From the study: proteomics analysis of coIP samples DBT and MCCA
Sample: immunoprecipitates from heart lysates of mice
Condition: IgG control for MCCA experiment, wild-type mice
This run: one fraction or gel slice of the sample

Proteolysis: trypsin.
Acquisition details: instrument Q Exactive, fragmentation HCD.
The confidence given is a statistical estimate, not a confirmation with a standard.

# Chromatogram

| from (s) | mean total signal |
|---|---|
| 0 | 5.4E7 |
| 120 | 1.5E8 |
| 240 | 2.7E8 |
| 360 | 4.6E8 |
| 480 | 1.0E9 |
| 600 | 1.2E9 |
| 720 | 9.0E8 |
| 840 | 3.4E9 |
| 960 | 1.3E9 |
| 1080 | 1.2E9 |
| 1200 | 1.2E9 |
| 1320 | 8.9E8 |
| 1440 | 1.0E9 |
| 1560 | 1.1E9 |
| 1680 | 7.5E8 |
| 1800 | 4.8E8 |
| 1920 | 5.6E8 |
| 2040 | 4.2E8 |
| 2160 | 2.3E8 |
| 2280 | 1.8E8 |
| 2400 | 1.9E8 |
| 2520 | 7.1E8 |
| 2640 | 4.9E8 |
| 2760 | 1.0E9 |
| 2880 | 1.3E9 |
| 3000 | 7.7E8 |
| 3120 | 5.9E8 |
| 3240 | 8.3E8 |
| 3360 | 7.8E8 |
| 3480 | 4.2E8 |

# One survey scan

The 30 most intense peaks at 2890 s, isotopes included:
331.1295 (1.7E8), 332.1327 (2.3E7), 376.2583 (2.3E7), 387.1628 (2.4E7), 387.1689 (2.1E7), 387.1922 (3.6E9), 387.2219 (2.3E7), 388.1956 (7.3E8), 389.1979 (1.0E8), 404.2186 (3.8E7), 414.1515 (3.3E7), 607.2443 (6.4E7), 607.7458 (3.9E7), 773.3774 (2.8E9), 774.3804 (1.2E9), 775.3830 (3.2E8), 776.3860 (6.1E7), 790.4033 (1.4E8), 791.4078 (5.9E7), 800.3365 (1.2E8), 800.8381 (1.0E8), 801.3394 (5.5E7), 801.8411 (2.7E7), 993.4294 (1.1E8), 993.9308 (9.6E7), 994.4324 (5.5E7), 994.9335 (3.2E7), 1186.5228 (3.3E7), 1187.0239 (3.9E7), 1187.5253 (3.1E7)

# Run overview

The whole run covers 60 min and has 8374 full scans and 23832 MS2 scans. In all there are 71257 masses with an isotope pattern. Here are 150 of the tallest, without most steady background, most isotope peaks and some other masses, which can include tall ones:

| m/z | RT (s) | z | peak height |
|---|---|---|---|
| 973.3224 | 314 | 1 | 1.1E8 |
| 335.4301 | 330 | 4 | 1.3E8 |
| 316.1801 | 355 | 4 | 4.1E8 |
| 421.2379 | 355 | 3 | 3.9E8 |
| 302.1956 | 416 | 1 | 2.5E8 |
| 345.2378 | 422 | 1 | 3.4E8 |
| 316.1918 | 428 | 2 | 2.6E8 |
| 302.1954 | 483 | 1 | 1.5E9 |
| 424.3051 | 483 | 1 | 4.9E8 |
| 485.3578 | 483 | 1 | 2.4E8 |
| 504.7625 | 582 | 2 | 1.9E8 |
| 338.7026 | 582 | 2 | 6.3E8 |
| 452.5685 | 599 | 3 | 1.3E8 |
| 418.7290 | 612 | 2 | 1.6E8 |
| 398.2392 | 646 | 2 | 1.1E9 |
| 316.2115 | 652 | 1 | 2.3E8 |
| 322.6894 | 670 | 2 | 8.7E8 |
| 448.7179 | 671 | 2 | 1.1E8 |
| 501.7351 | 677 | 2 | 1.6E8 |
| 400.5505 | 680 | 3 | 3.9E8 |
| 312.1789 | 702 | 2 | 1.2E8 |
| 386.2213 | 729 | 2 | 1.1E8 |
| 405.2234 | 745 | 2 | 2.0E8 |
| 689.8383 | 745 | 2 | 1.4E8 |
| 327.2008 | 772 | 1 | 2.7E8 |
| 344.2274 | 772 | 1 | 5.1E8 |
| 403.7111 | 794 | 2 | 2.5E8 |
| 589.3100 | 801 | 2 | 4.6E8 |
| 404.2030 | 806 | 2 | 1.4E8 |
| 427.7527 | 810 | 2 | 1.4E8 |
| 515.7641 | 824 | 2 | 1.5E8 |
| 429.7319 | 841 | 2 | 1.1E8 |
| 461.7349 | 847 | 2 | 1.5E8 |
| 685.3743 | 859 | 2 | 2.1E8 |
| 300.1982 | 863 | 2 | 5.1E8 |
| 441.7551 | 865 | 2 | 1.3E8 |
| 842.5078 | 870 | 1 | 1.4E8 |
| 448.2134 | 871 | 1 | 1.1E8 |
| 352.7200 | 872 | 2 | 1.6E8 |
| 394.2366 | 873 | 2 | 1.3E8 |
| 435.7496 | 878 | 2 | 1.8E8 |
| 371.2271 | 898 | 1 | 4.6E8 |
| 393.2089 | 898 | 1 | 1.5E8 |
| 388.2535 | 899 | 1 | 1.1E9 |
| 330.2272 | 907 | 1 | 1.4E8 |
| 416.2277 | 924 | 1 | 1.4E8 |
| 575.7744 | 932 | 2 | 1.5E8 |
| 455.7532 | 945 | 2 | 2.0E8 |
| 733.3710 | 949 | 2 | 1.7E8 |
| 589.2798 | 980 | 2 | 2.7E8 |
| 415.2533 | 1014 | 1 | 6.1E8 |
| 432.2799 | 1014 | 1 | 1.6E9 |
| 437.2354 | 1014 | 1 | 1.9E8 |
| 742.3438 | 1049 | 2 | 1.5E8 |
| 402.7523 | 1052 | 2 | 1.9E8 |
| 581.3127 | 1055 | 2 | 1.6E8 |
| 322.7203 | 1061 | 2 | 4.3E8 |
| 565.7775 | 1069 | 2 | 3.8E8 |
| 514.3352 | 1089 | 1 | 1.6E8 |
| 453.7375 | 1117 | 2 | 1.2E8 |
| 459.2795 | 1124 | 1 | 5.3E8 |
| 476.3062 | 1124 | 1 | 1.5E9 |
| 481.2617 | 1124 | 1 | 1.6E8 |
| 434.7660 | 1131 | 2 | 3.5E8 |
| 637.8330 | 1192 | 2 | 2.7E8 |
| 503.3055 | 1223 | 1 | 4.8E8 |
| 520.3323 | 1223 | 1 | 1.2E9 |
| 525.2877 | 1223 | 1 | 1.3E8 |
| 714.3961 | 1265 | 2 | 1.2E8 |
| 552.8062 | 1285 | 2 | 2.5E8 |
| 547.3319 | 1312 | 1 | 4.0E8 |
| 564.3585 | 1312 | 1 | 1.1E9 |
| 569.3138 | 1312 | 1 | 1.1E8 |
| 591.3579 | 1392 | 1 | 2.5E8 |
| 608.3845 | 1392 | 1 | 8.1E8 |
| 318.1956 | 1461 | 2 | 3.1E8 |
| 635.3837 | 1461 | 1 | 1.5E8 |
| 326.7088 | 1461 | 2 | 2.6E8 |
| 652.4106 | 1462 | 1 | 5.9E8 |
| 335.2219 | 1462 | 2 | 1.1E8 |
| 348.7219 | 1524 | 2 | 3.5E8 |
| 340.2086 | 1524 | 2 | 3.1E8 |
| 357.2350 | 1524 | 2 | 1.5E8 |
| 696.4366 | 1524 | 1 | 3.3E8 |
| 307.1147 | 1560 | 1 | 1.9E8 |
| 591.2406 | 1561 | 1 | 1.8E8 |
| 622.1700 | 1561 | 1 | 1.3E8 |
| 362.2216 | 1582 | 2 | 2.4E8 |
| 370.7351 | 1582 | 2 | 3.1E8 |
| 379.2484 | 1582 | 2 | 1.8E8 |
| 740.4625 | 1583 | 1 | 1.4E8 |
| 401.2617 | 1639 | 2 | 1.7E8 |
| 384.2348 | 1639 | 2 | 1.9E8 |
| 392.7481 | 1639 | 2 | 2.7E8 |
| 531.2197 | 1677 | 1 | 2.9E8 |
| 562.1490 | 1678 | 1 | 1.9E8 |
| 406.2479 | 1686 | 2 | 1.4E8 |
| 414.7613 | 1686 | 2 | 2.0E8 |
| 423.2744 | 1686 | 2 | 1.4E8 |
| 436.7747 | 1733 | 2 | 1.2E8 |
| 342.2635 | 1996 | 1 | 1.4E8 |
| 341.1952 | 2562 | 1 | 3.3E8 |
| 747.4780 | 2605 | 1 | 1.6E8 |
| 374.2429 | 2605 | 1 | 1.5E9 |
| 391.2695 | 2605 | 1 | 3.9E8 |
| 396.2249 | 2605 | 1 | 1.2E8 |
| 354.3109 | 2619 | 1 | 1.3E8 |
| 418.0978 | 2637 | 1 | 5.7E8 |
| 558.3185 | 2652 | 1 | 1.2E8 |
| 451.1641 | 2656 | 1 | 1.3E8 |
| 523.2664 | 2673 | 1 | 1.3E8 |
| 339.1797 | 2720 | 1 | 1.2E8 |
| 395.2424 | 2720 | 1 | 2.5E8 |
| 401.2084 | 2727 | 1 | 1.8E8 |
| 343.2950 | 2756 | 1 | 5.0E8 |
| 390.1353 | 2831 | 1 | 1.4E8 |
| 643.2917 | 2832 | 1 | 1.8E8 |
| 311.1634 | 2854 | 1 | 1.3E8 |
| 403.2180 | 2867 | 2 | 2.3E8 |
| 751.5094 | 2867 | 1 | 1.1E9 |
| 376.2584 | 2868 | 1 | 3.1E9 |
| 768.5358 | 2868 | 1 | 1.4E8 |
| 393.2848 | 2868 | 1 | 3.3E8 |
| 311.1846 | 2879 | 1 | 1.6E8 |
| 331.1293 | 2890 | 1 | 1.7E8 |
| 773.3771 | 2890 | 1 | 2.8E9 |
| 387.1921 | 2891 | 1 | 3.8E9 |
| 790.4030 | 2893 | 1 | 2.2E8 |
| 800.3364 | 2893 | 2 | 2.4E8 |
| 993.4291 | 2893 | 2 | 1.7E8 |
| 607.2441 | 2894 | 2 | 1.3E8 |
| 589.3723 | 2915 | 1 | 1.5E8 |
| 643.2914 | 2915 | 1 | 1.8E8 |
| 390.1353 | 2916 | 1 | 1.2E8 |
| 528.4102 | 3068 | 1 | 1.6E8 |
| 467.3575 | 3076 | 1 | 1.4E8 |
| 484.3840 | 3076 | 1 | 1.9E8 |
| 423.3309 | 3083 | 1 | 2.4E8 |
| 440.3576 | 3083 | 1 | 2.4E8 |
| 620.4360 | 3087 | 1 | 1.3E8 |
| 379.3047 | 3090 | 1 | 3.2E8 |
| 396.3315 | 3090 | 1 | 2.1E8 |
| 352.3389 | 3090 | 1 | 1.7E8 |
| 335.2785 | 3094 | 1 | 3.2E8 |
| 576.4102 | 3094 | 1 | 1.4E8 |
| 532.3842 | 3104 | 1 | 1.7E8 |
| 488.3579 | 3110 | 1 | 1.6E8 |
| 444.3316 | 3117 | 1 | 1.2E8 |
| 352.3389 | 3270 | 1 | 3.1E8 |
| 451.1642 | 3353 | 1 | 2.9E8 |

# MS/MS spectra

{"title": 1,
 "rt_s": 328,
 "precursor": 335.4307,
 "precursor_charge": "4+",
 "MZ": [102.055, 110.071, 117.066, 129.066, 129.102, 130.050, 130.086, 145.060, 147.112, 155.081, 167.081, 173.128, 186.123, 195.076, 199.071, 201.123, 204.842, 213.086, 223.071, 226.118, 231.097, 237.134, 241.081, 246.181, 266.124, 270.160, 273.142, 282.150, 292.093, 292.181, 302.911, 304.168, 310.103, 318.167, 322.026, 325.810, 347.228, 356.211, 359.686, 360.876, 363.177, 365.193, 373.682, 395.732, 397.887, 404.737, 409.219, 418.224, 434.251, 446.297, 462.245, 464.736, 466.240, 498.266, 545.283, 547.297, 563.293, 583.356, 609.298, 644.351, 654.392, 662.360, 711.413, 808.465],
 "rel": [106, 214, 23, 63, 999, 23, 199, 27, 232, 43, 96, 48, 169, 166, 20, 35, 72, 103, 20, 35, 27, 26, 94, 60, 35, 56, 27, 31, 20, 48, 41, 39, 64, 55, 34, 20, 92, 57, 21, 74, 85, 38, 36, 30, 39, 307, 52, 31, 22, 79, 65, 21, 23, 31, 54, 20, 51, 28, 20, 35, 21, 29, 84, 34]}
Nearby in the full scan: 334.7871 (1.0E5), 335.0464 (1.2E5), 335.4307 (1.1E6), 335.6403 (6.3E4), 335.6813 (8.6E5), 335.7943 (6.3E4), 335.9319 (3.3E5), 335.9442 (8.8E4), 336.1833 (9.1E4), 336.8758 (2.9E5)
Fragment assignments: [(102.06, "a1"), (110.07, "Imm-H"), (129.10, "y1-H2O"), (130.09, "y1-NH3"), (147.11, "y1"), (226.12, "internal PGA"), (231.10, "a2"), (241.08, "b2-H2O"), (246.18, "y2"), (266.12, "b5++"), (270.16, "y8+++"), (292.18, "y5++"), (347.23, "y3"), (356.21, "y7++"), (360.88, "y11+++"), (363.18, "internal PGAH"), (365.19, "internal GAHV"), (395.73, "y8-H2O++"), (404.74, "y8++"), (409.22, "internal AHVT"), (446.30, "y4"), (462.25, "internal PGAHV"), (563.29, "internal PGAHVT"), (583.36, "y5"), (654.39, "y6"), (711.41, "y7"), (808.47, "y8")]
Peptide call: EESGKPGAHVTVK, probability 0.99

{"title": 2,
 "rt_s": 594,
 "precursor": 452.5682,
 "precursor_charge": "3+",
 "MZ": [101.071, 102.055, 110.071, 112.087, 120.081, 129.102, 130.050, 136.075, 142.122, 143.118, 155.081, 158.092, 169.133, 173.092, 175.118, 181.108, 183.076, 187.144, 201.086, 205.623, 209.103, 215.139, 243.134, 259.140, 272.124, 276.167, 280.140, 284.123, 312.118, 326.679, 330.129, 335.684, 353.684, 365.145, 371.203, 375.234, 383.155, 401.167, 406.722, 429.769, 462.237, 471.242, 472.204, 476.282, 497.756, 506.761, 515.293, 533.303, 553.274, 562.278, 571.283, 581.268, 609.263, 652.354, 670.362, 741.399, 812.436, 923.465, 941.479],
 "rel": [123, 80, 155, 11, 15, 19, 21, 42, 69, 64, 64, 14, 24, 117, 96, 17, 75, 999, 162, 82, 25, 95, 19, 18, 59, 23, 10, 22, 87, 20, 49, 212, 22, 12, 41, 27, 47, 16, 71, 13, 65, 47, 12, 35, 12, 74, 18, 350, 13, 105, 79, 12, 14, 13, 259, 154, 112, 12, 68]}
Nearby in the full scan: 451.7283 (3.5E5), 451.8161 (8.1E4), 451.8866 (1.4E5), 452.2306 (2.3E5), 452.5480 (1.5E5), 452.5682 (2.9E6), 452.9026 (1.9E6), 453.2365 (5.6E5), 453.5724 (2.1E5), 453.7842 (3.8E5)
Fragment assignments: [(102.06, "Imm-E"), (110.07, "Imm-H"), (112.09, "Imm-R-NH3"), (158.09, "y1-NH3"), (173.09, "internal EA-CO"), (175.12, "y1"), (181.11, "internal AH-CO"), (183.08, "internal EA-H2O"), (187.14, "a2"), (201.09, "internal EA"), (209.10, "internal AH"), (215.14, "b2"), (243.13, "internal IE"), (259.14, "y2-NH3"), (272.12, "internal AEA"), (276.17, "y2"), (280.14, "internal AAH"), (312.12, "internal EAE-H2O"), (326.68, "y6-H2O++"), (330.13, "internal EAE"), (335.68, "y6++"), (371.20, "y7++"), (375.23, "y3"), (401.17, "internal EAEA"), (406.72, "y8++"), (462.24, "y9-H2O++"), (471.24, "y9++"), (476.28, "y4"), (497.76, "y10-H2O++"), (506.76, "y10++"), (515.29, "y5-H2O"), (533.30, "y5"), (562.28, "y11-H2O++"), (571.28, "y11++"), (652.35, "y6-H2O"), (670.36, "y6"), (741.40, "y7"), (812.44, "y8"), (923.47, "y9-H2O"), (941.48, "y9")]
Peptide call: TIEAEAAHGTVTR, probability 0.99

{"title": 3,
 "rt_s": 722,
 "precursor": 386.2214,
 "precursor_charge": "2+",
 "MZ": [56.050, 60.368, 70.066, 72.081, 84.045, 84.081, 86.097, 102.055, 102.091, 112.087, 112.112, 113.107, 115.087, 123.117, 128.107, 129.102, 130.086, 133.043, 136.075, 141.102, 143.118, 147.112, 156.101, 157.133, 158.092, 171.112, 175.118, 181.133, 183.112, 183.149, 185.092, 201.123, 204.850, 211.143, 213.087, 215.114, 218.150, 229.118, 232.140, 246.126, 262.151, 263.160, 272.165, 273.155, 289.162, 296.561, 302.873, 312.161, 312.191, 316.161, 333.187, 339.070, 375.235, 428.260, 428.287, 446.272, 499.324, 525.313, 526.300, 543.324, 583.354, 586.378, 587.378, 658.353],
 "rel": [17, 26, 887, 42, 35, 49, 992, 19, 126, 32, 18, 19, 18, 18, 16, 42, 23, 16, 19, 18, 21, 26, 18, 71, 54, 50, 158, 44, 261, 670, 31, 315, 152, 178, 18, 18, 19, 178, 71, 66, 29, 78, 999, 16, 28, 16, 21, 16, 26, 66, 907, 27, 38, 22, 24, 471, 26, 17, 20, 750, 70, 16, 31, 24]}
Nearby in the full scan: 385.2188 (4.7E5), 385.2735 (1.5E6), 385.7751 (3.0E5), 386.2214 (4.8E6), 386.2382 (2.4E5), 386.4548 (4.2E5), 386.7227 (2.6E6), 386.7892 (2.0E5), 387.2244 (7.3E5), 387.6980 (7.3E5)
Fragment assignments: [(70.07, "Imm-P"), (86.10, "Imm-L/I"), (112.09, "Imm-R-NH3"), (158.09, "y1-NH3"), (175.12, "y1"), (183.15, "internal PI-CO"), (185.09, "internal DP-CO"), (201.12, "a2"), (211.14, "internal PI"), (213.09, "internal DP"), (215.11, "y2-NH3"), (229.12, "b2"), (232.14, "y2"), (263.16, "y5-H2O++"), (272.17, "y5++"), (312.19, "internal PIT"), (316.16, "y3-NH3"), (333.19, "y3"), (428.26, "y4-H2O"), (446.27, "y4"), (525.31, "y5-H2O"), (526.30, "y5-NH3"), (543.32, "y5"), (658.35, "y6")]
Peptide call: LDPITGR, probability 0.99

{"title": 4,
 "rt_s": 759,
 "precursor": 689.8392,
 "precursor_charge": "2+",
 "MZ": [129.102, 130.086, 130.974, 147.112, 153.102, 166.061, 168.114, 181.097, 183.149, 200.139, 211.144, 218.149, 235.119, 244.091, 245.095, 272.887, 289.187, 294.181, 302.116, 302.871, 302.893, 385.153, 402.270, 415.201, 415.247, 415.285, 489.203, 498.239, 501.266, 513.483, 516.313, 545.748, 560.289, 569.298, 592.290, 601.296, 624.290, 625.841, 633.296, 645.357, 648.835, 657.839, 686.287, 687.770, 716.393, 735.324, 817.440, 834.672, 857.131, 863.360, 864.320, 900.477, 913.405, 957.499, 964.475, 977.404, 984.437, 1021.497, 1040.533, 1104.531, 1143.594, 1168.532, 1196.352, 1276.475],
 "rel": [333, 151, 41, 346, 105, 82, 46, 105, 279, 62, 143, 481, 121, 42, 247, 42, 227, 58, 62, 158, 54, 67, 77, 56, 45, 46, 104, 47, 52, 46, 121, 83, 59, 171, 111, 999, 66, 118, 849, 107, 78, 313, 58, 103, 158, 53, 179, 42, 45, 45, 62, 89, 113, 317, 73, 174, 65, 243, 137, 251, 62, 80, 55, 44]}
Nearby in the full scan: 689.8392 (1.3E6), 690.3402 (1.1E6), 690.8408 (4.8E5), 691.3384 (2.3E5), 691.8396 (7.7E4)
Fragment assignments: [(129.10, "y1-H2O"), (130.09, "y1-NH3"), (147.11, "y1"), (183.15, "a2"), (200.14, "y2-H2O"), (211.14, "b2"), (218.15, "y2"), (244.09, "internal EN"), (245.10, "internal PM[+15.9949]"), (289.19, "y3"), (294.18, "b3-CH4SO"), (302.12, "internal PM[+15.9949]G"), (402.27, "y4"), (415.20, "b4"), (498.24, "b5-CH4SO"), (516.31, "y5"), (601.30, "y12-CH4SO++"), (624.29, "y12-H2O++"), (633.30, "y12++"), (645.36, "y6"), (657.84, "p-CH4SO++"), (716.39, "y7"), (817.44, "y8"), (863.36, "b8"), (900.48, "y9-CH4SO"), (913.41, "b9-CH4SO"), (957.50, "y10-CH4SO"), (964.48, "y9"), (977.40, "b9"), (1021.50, "y10"), (1104.53, "y11-CH4SO"), (1168.53, "y11")]
Peptide call: LPM[+15.9949]GM[+15.9949]TAENLAAK, probability 0.99

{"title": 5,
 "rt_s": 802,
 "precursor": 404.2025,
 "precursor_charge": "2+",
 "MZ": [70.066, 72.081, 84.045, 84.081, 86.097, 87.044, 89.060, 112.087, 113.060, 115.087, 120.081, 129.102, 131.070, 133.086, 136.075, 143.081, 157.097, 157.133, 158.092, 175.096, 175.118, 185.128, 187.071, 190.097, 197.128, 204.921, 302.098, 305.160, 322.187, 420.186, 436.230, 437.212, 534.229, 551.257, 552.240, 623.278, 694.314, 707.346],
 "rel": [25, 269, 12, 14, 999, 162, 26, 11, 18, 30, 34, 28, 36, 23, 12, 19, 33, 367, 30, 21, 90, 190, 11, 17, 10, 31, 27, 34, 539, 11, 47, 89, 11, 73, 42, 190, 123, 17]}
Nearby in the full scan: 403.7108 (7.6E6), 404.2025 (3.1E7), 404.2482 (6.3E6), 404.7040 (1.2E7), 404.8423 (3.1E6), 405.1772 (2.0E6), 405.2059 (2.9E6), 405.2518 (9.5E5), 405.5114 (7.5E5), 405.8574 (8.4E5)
Fragment assignments: [(86.10, "Imm-L/I"), (112.09, "Imm-R-NH3"), (115.09, "internal AA-CO"), (120.08, "Imm-F"), (143.08, "internal AA"), (157.13, "a2"), (158.09, "y1-NH3"), (175.12, "y1"), (185.13, "b2"), (187.07, "internal AD"), (302.10, "internal ADD"), (305.16, "y2-NH3"), (322.19, "y2"), (420.19, "y3-NH3"), (437.21, "y3"), (534.23, "y4-H2O"), (552.24, "y4"), (623.28, "y5"), (694.31, "y6")]
Peptide call: LAADDFR, probability 0.99

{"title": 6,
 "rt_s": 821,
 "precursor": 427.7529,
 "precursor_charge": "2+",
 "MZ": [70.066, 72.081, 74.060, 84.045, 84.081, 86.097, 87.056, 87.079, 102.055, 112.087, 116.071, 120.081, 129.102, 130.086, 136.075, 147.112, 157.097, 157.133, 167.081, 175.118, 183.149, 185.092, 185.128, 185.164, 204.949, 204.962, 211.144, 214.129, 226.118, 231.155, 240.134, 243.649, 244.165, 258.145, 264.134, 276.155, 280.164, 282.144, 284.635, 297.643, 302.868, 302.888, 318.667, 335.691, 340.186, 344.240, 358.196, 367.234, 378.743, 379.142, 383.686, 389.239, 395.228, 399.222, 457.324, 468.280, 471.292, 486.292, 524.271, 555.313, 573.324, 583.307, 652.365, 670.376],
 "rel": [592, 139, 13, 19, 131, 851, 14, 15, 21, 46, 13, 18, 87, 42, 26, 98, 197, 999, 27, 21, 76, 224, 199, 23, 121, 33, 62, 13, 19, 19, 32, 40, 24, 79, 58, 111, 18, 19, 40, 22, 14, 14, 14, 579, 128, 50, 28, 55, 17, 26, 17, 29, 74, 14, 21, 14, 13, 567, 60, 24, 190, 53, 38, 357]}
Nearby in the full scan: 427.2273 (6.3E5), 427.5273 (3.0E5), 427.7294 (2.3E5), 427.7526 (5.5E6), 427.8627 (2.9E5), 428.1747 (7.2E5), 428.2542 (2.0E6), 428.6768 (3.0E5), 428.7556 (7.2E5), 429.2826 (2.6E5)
Fragment assignments: [(70.07, "Imm-P"), (84.05, "Imm-E-H2O"), (84.08, "Imm-K-NH3"), (86.10, "Imm-L/I"), (102.06, "Imm-E"), (129.10, "y1-H2O"), (130.09, "y1-NH3"), (147.11, "y1"), (157.10, "internal PS-CO"), (157.13, "a2"), (167.08, "internal PS-H2O"), (183.15, "internal LP-CO"), (185.09, "internal PS"), (185.13, "b2"), (211.14, "internal LP"), (243.65, "y4++"), (258.15, "y2-H2O"), (264.13, "internal PSP-H2O"), (276.16, "y2"), (282.14, "internal PSP"), (335.69, "y6++"), (340.19, "internal PIE"), (389.24, "y3"), (395.23, "internal LPSP"), (468.28, "y4-H2O"), (486.29, "y4"), (524.27, "internal PSPIE"), (555.31, "y5-H2O"), (573.32, "y5"), (652.37, "y6-H2O"), (670.38, "y6")]
Peptide call: ALPSPIEK, probability 0.99

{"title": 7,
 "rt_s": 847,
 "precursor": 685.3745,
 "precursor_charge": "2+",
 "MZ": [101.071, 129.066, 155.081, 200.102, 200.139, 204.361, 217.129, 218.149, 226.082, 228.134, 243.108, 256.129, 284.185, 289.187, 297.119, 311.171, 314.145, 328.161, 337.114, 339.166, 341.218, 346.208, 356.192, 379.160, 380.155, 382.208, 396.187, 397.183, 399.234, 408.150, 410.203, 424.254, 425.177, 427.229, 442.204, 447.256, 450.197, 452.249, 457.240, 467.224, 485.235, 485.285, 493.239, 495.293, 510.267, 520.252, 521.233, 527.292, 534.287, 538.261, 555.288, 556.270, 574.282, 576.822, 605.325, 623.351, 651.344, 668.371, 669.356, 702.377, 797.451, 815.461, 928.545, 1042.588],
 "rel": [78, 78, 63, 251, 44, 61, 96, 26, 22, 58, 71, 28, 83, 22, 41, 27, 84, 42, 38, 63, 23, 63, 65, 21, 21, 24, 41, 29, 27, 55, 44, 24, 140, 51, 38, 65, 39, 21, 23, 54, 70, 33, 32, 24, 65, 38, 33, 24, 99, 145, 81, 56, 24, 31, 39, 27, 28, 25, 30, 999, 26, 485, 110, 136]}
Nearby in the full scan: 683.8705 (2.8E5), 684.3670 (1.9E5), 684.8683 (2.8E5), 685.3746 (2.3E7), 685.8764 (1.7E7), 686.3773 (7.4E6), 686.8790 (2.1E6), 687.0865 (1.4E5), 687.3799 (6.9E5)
Fragment assignments: [(101.07, "a2"), (129.07, "b2"), (200.10, "b3"), (200.14, "y2-H2O"), (218.15, "y2"), (228.13, "internal NI"), (243.11, "internal QN"), (256.13, "internal PAS"), (289.19, "y3"), (314.15, "internal AQN"), (328.16, "b4"), (341.22, "internal NII"), (346.21, "y4"), (356.19, "internal QNI"), (425.18, "b5-NH3"), (427.23, "internal AQNI"), (442.20, "b5"), (447.26, "y5"), (485.24, "internal PASTGA"), (527.29, "a6"), (534.29, "y6"), (538.26, "b6-NH3"), (555.29, "b6"), (576.82, "y12-H2O++"), (605.33, "y7"), (651.34, "b7-NH3"), (668.37, "b7"), (702.38, "y8"), (797.45, "y9-H2O"), (815.46, "y9"), (928.55, "y10"), (1042.59, "y11")]
Peptide call: GAAQNIIPASTGAAK, probability 0.99

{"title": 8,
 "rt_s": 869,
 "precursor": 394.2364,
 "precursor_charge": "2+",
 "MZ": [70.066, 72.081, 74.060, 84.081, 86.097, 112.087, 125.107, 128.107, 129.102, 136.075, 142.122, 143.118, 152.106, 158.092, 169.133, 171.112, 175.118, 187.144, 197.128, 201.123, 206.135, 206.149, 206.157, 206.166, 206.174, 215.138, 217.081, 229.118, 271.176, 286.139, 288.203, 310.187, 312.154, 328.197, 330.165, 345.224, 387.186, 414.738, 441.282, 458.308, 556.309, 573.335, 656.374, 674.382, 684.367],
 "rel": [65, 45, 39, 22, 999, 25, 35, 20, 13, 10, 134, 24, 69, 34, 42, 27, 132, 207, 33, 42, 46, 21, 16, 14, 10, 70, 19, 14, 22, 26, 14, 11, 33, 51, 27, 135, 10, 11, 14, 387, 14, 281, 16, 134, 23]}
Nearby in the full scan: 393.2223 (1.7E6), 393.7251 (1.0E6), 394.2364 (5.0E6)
Fragment assignments: [(74.06, "Imm-T"), (86.10, "Imm-L/I"), (112.09, "Imm-R-NH3"), (143.12, "internal IG-CO"), (158.09, "y1-NH3"), (171.11, "internal IG"), (175.12, "y1"), (187.14, "a2"), (197.13, "b2-H2O"), (201.12, "internal DI-CO"), (215.14, "b2"), (217.08, "internal TD"), (229.12, "internal DI"), (271.18, "y2-NH3"), (286.14, "internal DIG"), (288.20, "y2"), (312.15, "b3-H2O"), (328.20, "y3-NH3"), (330.17, "b3"), (345.22, "y3"), (387.19, "internal TDIG"), (441.28, "y4-NH3"), (458.31, "y4"), (556.31, "y5-NH3"), (573.34, "y5"), (656.37, "y6-H2O"), (674.38, "y6")]
Peptide call: LTDIGIR, probability 0.99

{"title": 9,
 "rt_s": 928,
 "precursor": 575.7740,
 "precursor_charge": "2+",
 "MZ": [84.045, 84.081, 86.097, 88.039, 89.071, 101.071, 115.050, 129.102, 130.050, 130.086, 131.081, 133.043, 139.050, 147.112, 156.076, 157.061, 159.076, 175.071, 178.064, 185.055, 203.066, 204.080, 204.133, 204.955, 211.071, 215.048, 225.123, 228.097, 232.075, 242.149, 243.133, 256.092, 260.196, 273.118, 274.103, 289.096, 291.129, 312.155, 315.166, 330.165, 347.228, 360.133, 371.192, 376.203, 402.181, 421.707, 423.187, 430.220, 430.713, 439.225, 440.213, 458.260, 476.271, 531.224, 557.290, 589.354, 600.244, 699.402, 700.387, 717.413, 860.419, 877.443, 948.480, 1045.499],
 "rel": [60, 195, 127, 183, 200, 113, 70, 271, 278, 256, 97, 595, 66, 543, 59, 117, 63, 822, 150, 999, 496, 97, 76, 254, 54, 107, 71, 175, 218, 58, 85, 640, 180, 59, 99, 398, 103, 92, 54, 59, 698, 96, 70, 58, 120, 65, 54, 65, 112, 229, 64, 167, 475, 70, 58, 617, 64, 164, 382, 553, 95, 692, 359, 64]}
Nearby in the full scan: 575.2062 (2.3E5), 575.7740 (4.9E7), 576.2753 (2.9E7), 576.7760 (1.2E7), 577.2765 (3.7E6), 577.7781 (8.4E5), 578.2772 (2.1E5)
Fragment assignments: [(84.05, "Imm-E-H2O"), (84.08, "Imm-K-NH3"), (86.10, "Imm-L/I"), (88.04, "a1"), (101.07, "Imm-Q"), (129.10, "y1-H2O"), (130.09, "y1-NH3"), (131.08, "internal SA-CO"), (133.04, "Imm-C(cam)"), (147.11, "y1"), (159.08, "internal SA"), (175.07, "a2"), (185.06, "b2-H2O"), (203.07, "b2"), (204.08, "internal AC[+57.0215]-CO"), (225.12, "internal LE-H2O"), (232.08, "internal AC[+57.0215]"), (242.15, "internal QL"), (243.13, "internal LE"), (256.09, "b3-H2O"), (260.20, "y2"), (274.10, "b3"), (289.10, "internal C[+57.0215]Q"), (312.16, "internal LES-H2O"), (330.17, "internal LES"), (347.23, "y3"), (360.13, "internal AC[+57.0215]Q"), (371.19, "internal QLE"), (402.18, "internal C[+57.0215]QL"), (430.22, "y7-H2O++"), (430.71, "y7-NH3++"), (439.23, "y7++"), (458.26, "y4-H2O"), (476.27, "y4"), (531.22, "internal C[+57.0215]QLE"), (589.35, "y5"), (699.40, "y6-H2O"), (700.39, "y6-NH3"), (717.41, "y6"), (860.42, "y7-NH3"), (877.44, "y7"), (948.48, "y8")]
Peptide call: DSAC[+57.0215]QLESLK, probability 0.99

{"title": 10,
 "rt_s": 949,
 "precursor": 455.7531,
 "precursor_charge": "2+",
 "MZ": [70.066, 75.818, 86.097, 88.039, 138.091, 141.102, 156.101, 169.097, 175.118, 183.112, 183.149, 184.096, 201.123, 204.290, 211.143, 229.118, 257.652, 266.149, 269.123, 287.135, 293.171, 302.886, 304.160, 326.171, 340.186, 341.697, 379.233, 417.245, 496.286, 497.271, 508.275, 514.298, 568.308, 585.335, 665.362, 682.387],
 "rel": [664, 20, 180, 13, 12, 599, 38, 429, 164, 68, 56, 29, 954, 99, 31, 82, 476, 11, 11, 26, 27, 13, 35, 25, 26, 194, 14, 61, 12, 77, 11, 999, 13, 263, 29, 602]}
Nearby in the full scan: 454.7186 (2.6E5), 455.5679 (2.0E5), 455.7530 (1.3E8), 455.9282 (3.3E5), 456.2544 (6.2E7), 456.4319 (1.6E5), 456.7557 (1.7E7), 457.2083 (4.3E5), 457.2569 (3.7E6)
Fragment assignments: [(70.07, "Imm-P"), (86.10, "Imm-L/I"), (88.04, "a1"), (141.10, "internal PA-CO"), (169.10, "internal PA"), (175.12, "y1"), (183.15, "internal LP-CO"), (201.12, "a2"), (211.14, "internal LP"), (229.12, "b2"), (257.65, "y4++"), (266.15, "internal PAP"), (287.14, "y2-NH3"), (293.17, "y5++"), (304.16, "y2"), (326.17, "b3"), (340.19, "internal PIE"), (341.70, "y6++"), (379.23, "internal LPAP"), (417.25, "y3"), (496.29, "y4-H2O"), (497.27, "y4-NH3"), (508.28, "internal PAPIE"), (514.30, "y4"), (568.31, "y5-NH3"), (585.34, "y5"), (665.36, "y6-NH3"), (682.39, "y6")]
Peptide call: DLPAPIER, probability 0.99

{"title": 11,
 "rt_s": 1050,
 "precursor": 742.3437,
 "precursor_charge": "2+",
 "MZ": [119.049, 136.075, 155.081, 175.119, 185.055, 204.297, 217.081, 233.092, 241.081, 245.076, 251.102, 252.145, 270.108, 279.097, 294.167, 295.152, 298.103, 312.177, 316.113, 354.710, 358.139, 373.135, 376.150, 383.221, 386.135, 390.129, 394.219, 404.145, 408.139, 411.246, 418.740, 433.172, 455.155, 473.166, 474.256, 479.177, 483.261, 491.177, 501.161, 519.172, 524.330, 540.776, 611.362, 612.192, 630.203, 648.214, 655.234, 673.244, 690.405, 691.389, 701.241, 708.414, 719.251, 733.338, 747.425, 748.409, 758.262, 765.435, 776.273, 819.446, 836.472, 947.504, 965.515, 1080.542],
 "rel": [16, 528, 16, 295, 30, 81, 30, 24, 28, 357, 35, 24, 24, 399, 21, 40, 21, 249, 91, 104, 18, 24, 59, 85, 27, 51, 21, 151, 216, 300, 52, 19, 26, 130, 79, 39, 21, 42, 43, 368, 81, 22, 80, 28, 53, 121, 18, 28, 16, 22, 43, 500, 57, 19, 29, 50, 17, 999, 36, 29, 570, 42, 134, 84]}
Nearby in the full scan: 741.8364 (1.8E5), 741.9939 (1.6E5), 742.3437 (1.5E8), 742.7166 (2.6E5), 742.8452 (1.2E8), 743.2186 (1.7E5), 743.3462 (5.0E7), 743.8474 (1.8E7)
Fragment assignments: [(136.08, "Imm-Y"), (155.08, "internal GP"), (175.12, "y1"), (217.08, "internal DE-CO"), (241.08, "b2"), (245.08, "internal DE"), (251.10, "internal YD-CO"), (279.10, "internal YD"), (294.17, "y2-H2O"), (295.15, "y2-NH3"), (298.10, "internal DEA-H2O"), (312.18, "y2"), (316.11, "internal DEA"), (354.71, "y6++"), (373.14, "internal DEAG"), (376.15, "a3"), (383.22, "y7++"), (386.14, "b3-H2O"), (390.13, "internal EYD-H2O"), (394.22, "y3-NH3"), (404.15, "b3"), (408.14, "internal EYD"), (411.25, "y3"), (418.74, "y8++"), (474.26, "y9-H2O++"), (479.18, "internal YDEA"), (483.26, "y9++"), (491.18, "a4"), (501.16, "b4-H2O"), (519.17, "b4"), (524.33, "y4"), (540.78, "y10++"), (611.36, "y5"), (630.20, "b5-H2O"), (648.21, "b5"), (690.41, "y6-H2O"), (691.39, "y6-NH3"), (701.24, "b6-H2O"), (708.41, "y6"), (719.25, "b6"), (733.34, "p-H2O++"), (747.43, "y7-H2O"), (748.41, "y7-NH3"), (758.26, "b7-H2O"), (765.44, "y7"), (776.27, "b7"), (819.45, "y8-NH3"), (836.47, "y8"), (947.50, "y9-H2O"), (965.52, "y9"), (1080.54, "y10")]
Peptide call: [-17.0265]-QEYDEAGPSIVHR, probability 0.99

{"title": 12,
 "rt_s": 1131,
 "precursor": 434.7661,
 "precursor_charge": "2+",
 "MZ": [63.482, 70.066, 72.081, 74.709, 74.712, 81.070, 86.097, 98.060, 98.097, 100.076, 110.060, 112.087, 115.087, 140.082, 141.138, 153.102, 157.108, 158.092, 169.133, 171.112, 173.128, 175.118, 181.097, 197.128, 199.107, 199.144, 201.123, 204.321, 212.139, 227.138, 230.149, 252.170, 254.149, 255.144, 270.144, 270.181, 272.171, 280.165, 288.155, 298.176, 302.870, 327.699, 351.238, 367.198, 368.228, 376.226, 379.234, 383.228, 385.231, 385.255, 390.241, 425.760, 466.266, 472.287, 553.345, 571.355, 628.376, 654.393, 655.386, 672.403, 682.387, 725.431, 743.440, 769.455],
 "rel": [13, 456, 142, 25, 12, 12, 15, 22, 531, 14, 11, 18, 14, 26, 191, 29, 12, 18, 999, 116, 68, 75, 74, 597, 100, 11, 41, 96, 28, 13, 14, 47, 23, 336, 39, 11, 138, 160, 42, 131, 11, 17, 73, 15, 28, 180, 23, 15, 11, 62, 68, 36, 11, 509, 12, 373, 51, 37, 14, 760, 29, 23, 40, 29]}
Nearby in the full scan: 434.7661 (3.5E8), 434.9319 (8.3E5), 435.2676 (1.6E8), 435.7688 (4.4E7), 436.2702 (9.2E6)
Fragment assignments: [(70.07, "Imm-P"), (72.08, "Imm-V"), (86.10, "Imm-L/I"), (98.10, "a1"), (112.09, "Imm-R-NH3"), (157.11, "y1-H2O"), (158.09, "y1-NH3"), (169.13, "a2"), (173.13, "internal TV-CO"), (175.12, "y1"), (197.13, "b2"), (201.12, "internal TV"), (255.14, "y2-NH3"), (270.14, "internal TVS-H2O"), (270.18, "a3"), (272.17, "y2"), (280.17, "b3-H2O"), (288.16, "internal TVS"), (298.18, "b3"), (327.70, "y6-H2O++"), (368.23, "y3-NH3"), (379.23, "b4-H2O"), (385.26, "y3"), (425.76, "p-H2O++"), (466.27, "b5-H2O"), (472.29, "y4"), (553.35, "y5-H2O"), (571.36, "y5"), (654.39, "y6-H2O"), (672.40, "y6"), (725.43, "y7-H2O"), (743.44, "y7")]
Peptide call: [+26.0157]-VATVSLPR, probability 0.80 or other, probability 0.20

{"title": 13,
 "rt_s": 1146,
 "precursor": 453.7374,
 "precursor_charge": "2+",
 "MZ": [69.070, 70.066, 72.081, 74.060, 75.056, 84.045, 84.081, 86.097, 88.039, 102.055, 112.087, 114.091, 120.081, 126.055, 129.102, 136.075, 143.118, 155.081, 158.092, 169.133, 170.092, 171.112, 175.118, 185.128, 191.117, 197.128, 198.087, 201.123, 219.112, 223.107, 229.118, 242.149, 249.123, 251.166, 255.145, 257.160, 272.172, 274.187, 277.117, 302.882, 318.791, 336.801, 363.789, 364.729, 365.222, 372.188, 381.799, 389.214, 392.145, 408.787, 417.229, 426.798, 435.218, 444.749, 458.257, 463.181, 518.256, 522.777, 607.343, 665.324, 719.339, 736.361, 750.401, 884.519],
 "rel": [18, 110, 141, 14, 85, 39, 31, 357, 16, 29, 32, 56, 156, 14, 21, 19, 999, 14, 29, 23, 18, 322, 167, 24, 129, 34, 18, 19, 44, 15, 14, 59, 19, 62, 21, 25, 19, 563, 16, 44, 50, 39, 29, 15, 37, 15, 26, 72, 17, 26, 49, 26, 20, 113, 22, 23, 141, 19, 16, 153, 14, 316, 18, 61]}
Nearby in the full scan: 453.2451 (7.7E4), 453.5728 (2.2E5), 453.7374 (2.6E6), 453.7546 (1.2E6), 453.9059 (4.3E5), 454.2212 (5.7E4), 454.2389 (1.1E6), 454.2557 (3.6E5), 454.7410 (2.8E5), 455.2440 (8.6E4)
Fragment assignments: [(72.08, "Imm-V"), (84.05, "Imm-E-H2O"), (86.10, "Imm-L/I"), (88.04, "Imm-D"), (102.06, "Imm-E"), (112.09, "Imm-R-NH3"), (120.08, "Imm-F"), (143.12, "a2"), (158.09, "y1-NH3"), (171.11, "b2"), (175.12, "y1"), (185.13, "internal IA"), (191.12, "internal AF-CO"), (219.11, "internal AF"), (242.15, "b3"), (249.12, "internal FE-CO"), (257.16, "y2-NH3"), (274.19, "y2"), (277.12, "internal FE"), (372.19, "y3-NH3"), (389.21, "b4"), (392.15, "internal FED"), (463.18, "internal AFED"), (518.26, "b5"), (665.32, "y5"), (719.34, "y6-NH3"), (736.36, "y6")]
Peptide call: GIAFEDVR, probability 0.99

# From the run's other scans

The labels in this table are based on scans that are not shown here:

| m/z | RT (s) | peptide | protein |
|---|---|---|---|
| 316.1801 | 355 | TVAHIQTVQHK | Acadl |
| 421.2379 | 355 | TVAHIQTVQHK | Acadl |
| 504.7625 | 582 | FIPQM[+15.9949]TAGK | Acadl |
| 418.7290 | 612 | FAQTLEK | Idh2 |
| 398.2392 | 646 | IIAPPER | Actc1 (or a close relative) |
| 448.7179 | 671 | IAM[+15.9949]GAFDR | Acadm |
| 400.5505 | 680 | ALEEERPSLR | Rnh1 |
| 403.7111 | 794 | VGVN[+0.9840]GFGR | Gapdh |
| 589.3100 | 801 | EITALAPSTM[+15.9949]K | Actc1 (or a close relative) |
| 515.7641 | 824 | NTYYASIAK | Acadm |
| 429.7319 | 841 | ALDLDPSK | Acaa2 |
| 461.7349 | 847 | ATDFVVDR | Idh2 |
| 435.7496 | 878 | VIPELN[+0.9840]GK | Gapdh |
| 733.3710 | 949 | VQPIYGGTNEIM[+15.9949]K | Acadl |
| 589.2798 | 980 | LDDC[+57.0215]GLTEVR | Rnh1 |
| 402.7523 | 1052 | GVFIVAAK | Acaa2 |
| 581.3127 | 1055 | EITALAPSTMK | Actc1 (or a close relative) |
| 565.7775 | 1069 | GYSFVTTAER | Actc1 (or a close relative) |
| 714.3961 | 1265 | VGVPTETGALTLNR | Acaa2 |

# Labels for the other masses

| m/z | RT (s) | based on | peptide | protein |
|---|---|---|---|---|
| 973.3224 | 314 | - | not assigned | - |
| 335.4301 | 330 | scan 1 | EESGKPGAHVTVK | Hnrnpa2b1 |
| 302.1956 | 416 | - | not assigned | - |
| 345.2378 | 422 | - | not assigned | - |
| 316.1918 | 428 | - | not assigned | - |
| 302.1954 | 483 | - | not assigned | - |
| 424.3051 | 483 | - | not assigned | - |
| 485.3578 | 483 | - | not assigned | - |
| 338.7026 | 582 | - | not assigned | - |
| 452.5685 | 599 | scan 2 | TIEAEAAHGTVTR | Idh2 |
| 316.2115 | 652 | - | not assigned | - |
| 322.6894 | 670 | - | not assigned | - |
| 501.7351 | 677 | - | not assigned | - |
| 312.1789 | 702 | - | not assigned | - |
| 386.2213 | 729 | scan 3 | LDPITGR | Hnrnpd |
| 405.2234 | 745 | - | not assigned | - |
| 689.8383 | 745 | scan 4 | LPM[+15.9949]GM[+15.9949]TAENLAAK | Acaa2 |
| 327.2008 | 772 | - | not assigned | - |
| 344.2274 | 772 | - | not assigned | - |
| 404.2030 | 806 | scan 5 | LAADDFR | KRT10 of Homo sapiens (or a close relative), a contaminant |
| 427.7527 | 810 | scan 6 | ALPSPIEK | Ig-like domain-containing protein (Q9D8L4) |
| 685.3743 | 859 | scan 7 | GAAQNIIPASTGAAK | Gapdh |
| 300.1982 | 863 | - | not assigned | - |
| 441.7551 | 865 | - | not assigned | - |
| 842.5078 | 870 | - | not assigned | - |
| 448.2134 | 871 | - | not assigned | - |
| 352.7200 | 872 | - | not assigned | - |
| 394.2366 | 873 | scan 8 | LTDIGIR | a variant or close relative of Acadl |
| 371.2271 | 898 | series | likely an ethoxylated polymer, one of a series 44.026 Da apart in neutral mass | - |
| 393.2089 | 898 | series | likely an ethoxylated polymer, one of a series 44.026 Da apart in neutral mass | - |
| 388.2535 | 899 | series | likely an ethoxylated polymer, one of a series 44.026 Da apart in neutral mass | - |
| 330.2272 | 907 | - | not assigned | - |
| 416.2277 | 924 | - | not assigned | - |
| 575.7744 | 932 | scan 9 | DSAC[+57.0215]QLESLK | Rnh1 |
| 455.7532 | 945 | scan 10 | DLPAPIER | Ighg2a (or a close relative) |
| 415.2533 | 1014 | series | likely an ethoxylated polymer, one of a series 44.026 Da apart in neutral mass | - |
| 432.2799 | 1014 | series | likely an ethoxylated polymer, one of a series 44.026 Da apart in neutral mass | - |
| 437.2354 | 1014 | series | likely an ethoxylated polymer, one of a series 44.026 Da apart in neutral mass | - |
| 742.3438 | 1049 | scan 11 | [-17.0265]-QEYDEAGPSIVHR | Actc1 (or a close relative) |
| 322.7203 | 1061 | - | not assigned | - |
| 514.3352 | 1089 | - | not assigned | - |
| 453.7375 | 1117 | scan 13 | GIAFEDVR | Acadm |
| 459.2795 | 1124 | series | likely an ethoxylated polymer, one of a series 44.026 Da apart in neutral mass | - |
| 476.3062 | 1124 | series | likely an ethoxylated polymer, one of a series 44.026 Da apart in neutral mass | - |
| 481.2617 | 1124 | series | likely an ethoxylated polymer, one of a series 44.026 Da apart in neutral mass | - |
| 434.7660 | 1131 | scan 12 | [+26.0157]-VATVSLPR (uncertain) | Trypsin (P00761) of Sus scrofa, a contaminant, if the peptide is right |
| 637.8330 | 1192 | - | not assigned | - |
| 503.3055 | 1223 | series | likely an ethoxylated polymer, one of a series 44.026 Da apart in neutral mass | - |
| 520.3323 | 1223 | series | likely an ethoxylated polymer, one of a series 44.026 Da apart in neutral mass | - |
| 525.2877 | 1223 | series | likely an ethoxylated polymer, one of a series 44.026 Da apart in neutral mass | - |
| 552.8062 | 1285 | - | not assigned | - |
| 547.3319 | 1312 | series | likely an ethoxylated polymer, one of a series 44.026 Da apart in neutral mass | - |
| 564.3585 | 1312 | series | likely an ethoxylated polymer, one of a series 44.026 Da apart in neutral mass | - |
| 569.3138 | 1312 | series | likely an ethoxylated polymer, one of a series 44.026 Da apart in neutral mass | - |
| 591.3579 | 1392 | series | likely an ethoxylated polymer, one of a series 44.026 Da apart in neutral mass | - |
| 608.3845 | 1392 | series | likely an ethoxylated polymer, one of a series 44.026 Da apart in neutral mass | - |
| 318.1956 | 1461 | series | likely an ethoxylated polymer, one of a series 44.026 Da apart in neutral mass | - |
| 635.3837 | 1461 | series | likely an ethoxylated polymer, one of a series 44.026 Da apart in neutral mass | - |
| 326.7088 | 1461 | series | likely an ethoxylated polymer, one of a series 44.026 Da apart in neutral mass | - |
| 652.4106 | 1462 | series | likely an ethoxylated polymer, one of a series 44.026 Da apart in neutral mass | - |
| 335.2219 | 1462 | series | likely an ethoxylated polymer, one of a series 44.026 Da apart in neutral mass | - |
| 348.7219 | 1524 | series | likely an ethoxylated polymer, one of a series 44.026 Da apart in neutral mass | - |
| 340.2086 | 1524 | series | likely an ethoxylated polymer, one of a series 44.026 Da apart in neutral mass | - |
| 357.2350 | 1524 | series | likely an ethoxylated polymer, one of a series 44.026 Da apart in neutral mass | - |
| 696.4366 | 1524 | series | likely an ethoxylated polymer, one of a series 44.026 Da apart in neutral mass | - |
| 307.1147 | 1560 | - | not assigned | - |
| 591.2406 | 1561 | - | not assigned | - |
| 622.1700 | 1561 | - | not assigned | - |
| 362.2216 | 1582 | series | likely an ethoxylated polymer, one of a series 44.026 Da apart in neutral mass | - |
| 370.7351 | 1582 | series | likely an ethoxylated polymer, one of a series 44.026 Da apart in neutral mass | - |
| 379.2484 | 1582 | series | likely an ethoxylated polymer, one of a series 44.026 Da apart in neutral mass | - |
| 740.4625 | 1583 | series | likely an ethoxylated polymer, one of a series 44.026 Da apart in neutral mass | - |
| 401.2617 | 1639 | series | likely an ethoxylated polymer, one of a series 44.026 Da apart in neutral mass | - |
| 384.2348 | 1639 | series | likely an ethoxylated polymer, one of a series 44.026 Da apart in neutral mass | - |
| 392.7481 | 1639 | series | likely an ethoxylated polymer, one of a series 44.026 Da apart in neutral mass | - |
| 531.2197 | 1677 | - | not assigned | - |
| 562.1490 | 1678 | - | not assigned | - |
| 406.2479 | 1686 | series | likely an ethoxylated polymer, one of a series 44.026 Da apart in neutral mass | - |
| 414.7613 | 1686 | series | likely an ethoxylated polymer, one of a series 44.026 Da apart in neutral mass | - |
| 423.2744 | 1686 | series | likely an ethoxylated polymer, one of a series 44.026 Da apart in neutral mass | - |
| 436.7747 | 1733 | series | likely an ethoxylated polymer, one of a series 44.026 Da apart in neutral mass | - |
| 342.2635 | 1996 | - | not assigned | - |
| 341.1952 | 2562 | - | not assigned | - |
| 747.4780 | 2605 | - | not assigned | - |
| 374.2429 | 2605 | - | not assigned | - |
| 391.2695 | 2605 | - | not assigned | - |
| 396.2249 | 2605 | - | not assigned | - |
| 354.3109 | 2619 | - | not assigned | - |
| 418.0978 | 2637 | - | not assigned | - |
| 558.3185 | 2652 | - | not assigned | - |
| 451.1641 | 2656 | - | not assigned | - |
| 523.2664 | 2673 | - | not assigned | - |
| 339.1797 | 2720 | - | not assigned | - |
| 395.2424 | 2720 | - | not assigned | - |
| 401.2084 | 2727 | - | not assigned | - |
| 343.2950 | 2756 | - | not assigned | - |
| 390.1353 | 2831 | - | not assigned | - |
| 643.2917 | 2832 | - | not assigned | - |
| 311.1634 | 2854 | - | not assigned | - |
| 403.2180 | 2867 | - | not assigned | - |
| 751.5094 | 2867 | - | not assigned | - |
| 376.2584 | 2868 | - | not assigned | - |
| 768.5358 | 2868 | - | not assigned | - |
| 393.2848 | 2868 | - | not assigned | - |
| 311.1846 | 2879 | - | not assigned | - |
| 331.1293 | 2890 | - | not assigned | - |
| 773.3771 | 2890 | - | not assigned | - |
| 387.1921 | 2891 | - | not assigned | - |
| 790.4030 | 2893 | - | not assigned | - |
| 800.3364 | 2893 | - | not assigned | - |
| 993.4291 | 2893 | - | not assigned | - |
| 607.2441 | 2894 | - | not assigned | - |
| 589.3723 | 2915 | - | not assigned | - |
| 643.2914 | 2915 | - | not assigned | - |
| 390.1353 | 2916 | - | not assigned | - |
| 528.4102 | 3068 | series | likely an ethoxylated polymer, one of a series 44.026 Da apart in neutral mass | - |
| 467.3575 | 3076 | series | likely an ethoxylated polymer, one of a series 44.026 Da apart in neutral mass | - |
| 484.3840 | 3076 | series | likely an ethoxylated polymer, one of a series 44.026 Da apart in neutral mass | - |
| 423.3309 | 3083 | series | likely an ethoxylated polymer, one of a series 44.026 Da apart in neutral mass | - |
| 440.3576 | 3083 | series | likely an ethoxylated polymer, one of a series 44.026 Da apart in neutral mass | - |
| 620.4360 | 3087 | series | likely an ethoxylated polymer, one of a series 44.026 Da apart in neutral mass | - |
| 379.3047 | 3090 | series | likely an ethoxylated polymer, one of a series 44.026 Da apart in neutral mass | - |
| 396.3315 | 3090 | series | likely an ethoxylated polymer, one of a series 44.026 Da apart in neutral mass | - |
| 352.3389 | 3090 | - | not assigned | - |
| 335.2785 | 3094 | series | likely an ethoxylated polymer, one of a series 44.026 Da apart in neutral mass | - |
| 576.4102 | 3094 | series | likely an ethoxylated polymer, one of a series 44.026 Da apart in neutral mass | - |
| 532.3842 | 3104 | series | likely an ethoxylated polymer, one of a series 44.026 Da apart in neutral mass | - |
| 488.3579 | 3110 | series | likely an ethoxylated polymer, one of a series 44.026 Da apart in neutral mass | - |
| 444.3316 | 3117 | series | likely an ethoxylated polymer, one of a series 44.026 Da apart in neutral mass | - |
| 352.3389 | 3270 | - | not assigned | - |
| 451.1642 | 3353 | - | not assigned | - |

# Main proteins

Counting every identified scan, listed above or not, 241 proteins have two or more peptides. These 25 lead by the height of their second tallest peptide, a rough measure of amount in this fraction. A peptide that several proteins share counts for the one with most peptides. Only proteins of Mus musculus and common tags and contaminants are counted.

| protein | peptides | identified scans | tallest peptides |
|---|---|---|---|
| Actin, alpha cardiac muscle 1 (Actc1, P68033) (or a close relative) | 45 | 266 | 1.1E9 5.4E8 4.6E8 |
| Ribonuclease inhibitor (Rnh1, Q91VI7) | 13 | 76 | 3.9E8 2.9E8 2.7E8 |
| Glyceraldehyde-3-phosphate dehydrogenase (Gapdh, P16858) | 29 | 139 | 3.4E8 2.5E8 2.1E8 |
| Long-chain specific acyl-CoA dehydrogenase, mitochondrial (Acadl, P51174) | 34 | 236 | 4.1E8 1.9E8 1.7E8 |
| Isocitrate dehydrogenase [NADP], mitochondrial (Idh2, P54071) | 31 | 109 | 1.6E8 1.5E8 1.3E8 |
| 3-ketoacyl-CoA thiolase, mitochondrial (Acaa2, Q8BWT1) | 34 | 143 | 1.9E8 1.4E8 1.2E8 |
| Medium-chain specific acyl-CoA dehydrogenase, mitochondrial (Acadm, P45952) | 24 | 111 | 1.5E8 1.2E8 1.1E8 |
| Keratin, type II cytoskeletal 1 (KRT1, P04264, Homo sapiens), a common contaminant | 41 | 117 | 1.1E8 9.9E7 8.5E7 |
| Heterogeneous nuclear ribonucleoprotein D0 (Hnrnpd, Q60668) | 19 | 61 | 1.1E8 9.0E7 6.6E7 |
| Keratin, type I cytoskeletal 10 (KRT10, P13645, Homo sapiens), a common contaminant | 31 | 99 | 1.4E8 8.7E7 7.9E7 |
| Heterogeneous nuclear ribonucleoproteins A2/B1 (Hnrnpa2b1, O88569) | 30 | 85 | 1.3E8 6.3E7 5.4E7 |
| Electron transfer flavoprotein subunit alpha, mitochondrial (Etfa, Q99LC5) | 24 | 57 | 1.1E8 5.7E7 5.6E7 |
| Trypsin (P00761, Sus scrofa), a common contaminant | 9 | 94 | 4.6E9 5.0E7 6.5E6 |
| Immunoglobulin heavy constant gamma 2A (Ighg2a, P01865) (or a close relative) | 20 | 108 | 2.0E8 4.8E7 3.1E7 |
| Acetyl-CoA acetyltransferase, mitochondrial (Acat1, Q8QZT1) | 24 | 68 | 5.6E7 4.7E7 2.9E7 |
| Cytochrome b-c1 complex subunit 2, mitochondrial (Uqcrc2, Q9DB77) | 18 | 70 | 4.8E7 4.6E7 4.5E7 |
| Heterogeneous nuclear ribonucleoprotein A3 (Hnrnpa3, Q8BG05) | 26 | 73 | 7.1E7 4.3E7 4.0E7 |
| Elongation factor Tu, mitochondrial (Tufm, Q8BFR5) | 21 | 44 | 5.9E7 4.1E7 1.7E7 |
| Keratin, type II cytoskeletal 2 epidermal (KRT2, P35908, Homo sapiens), a common contaminant | 26 | 44 | 5.1E7 3.5E7 3.2E7 |
| Tropomyosin alpha-1 chain (Tpm1, P58771) | 34 | 89 | 9.9E7 3.4E7 2.8E7 |
| Isocitrate dehydrogenase [NAD] subunit, mitochondrial (Idh3b, A0A668KL51) | 17 | 45 | 4.1E7 2.8E7 1.7E7 |
| Succinate--CoA ligase [ADP-forming] subunit beta, mitochondrial (Sucla2, Q9Z2I9) | 23 | 49 | 3.0E7 2.7E7 2.6E7 |
| Keratin, type I cytoskeletal 9 (KRT9, P35527, Homo sapiens), a common contaminant | 22 | 43 | 2.4E7 2.0E7 2.0E7 |
| ADP/ATP translocase 1 (Slc25a4, P48962) | 17 | 28 | 6.1E7 2.0E7 1.6E7 |
| L-lactate dehydrogenase B chain (Ldhb, P16125) | 12 | 24 | 3.8E7 2.0E7 1.9E7 |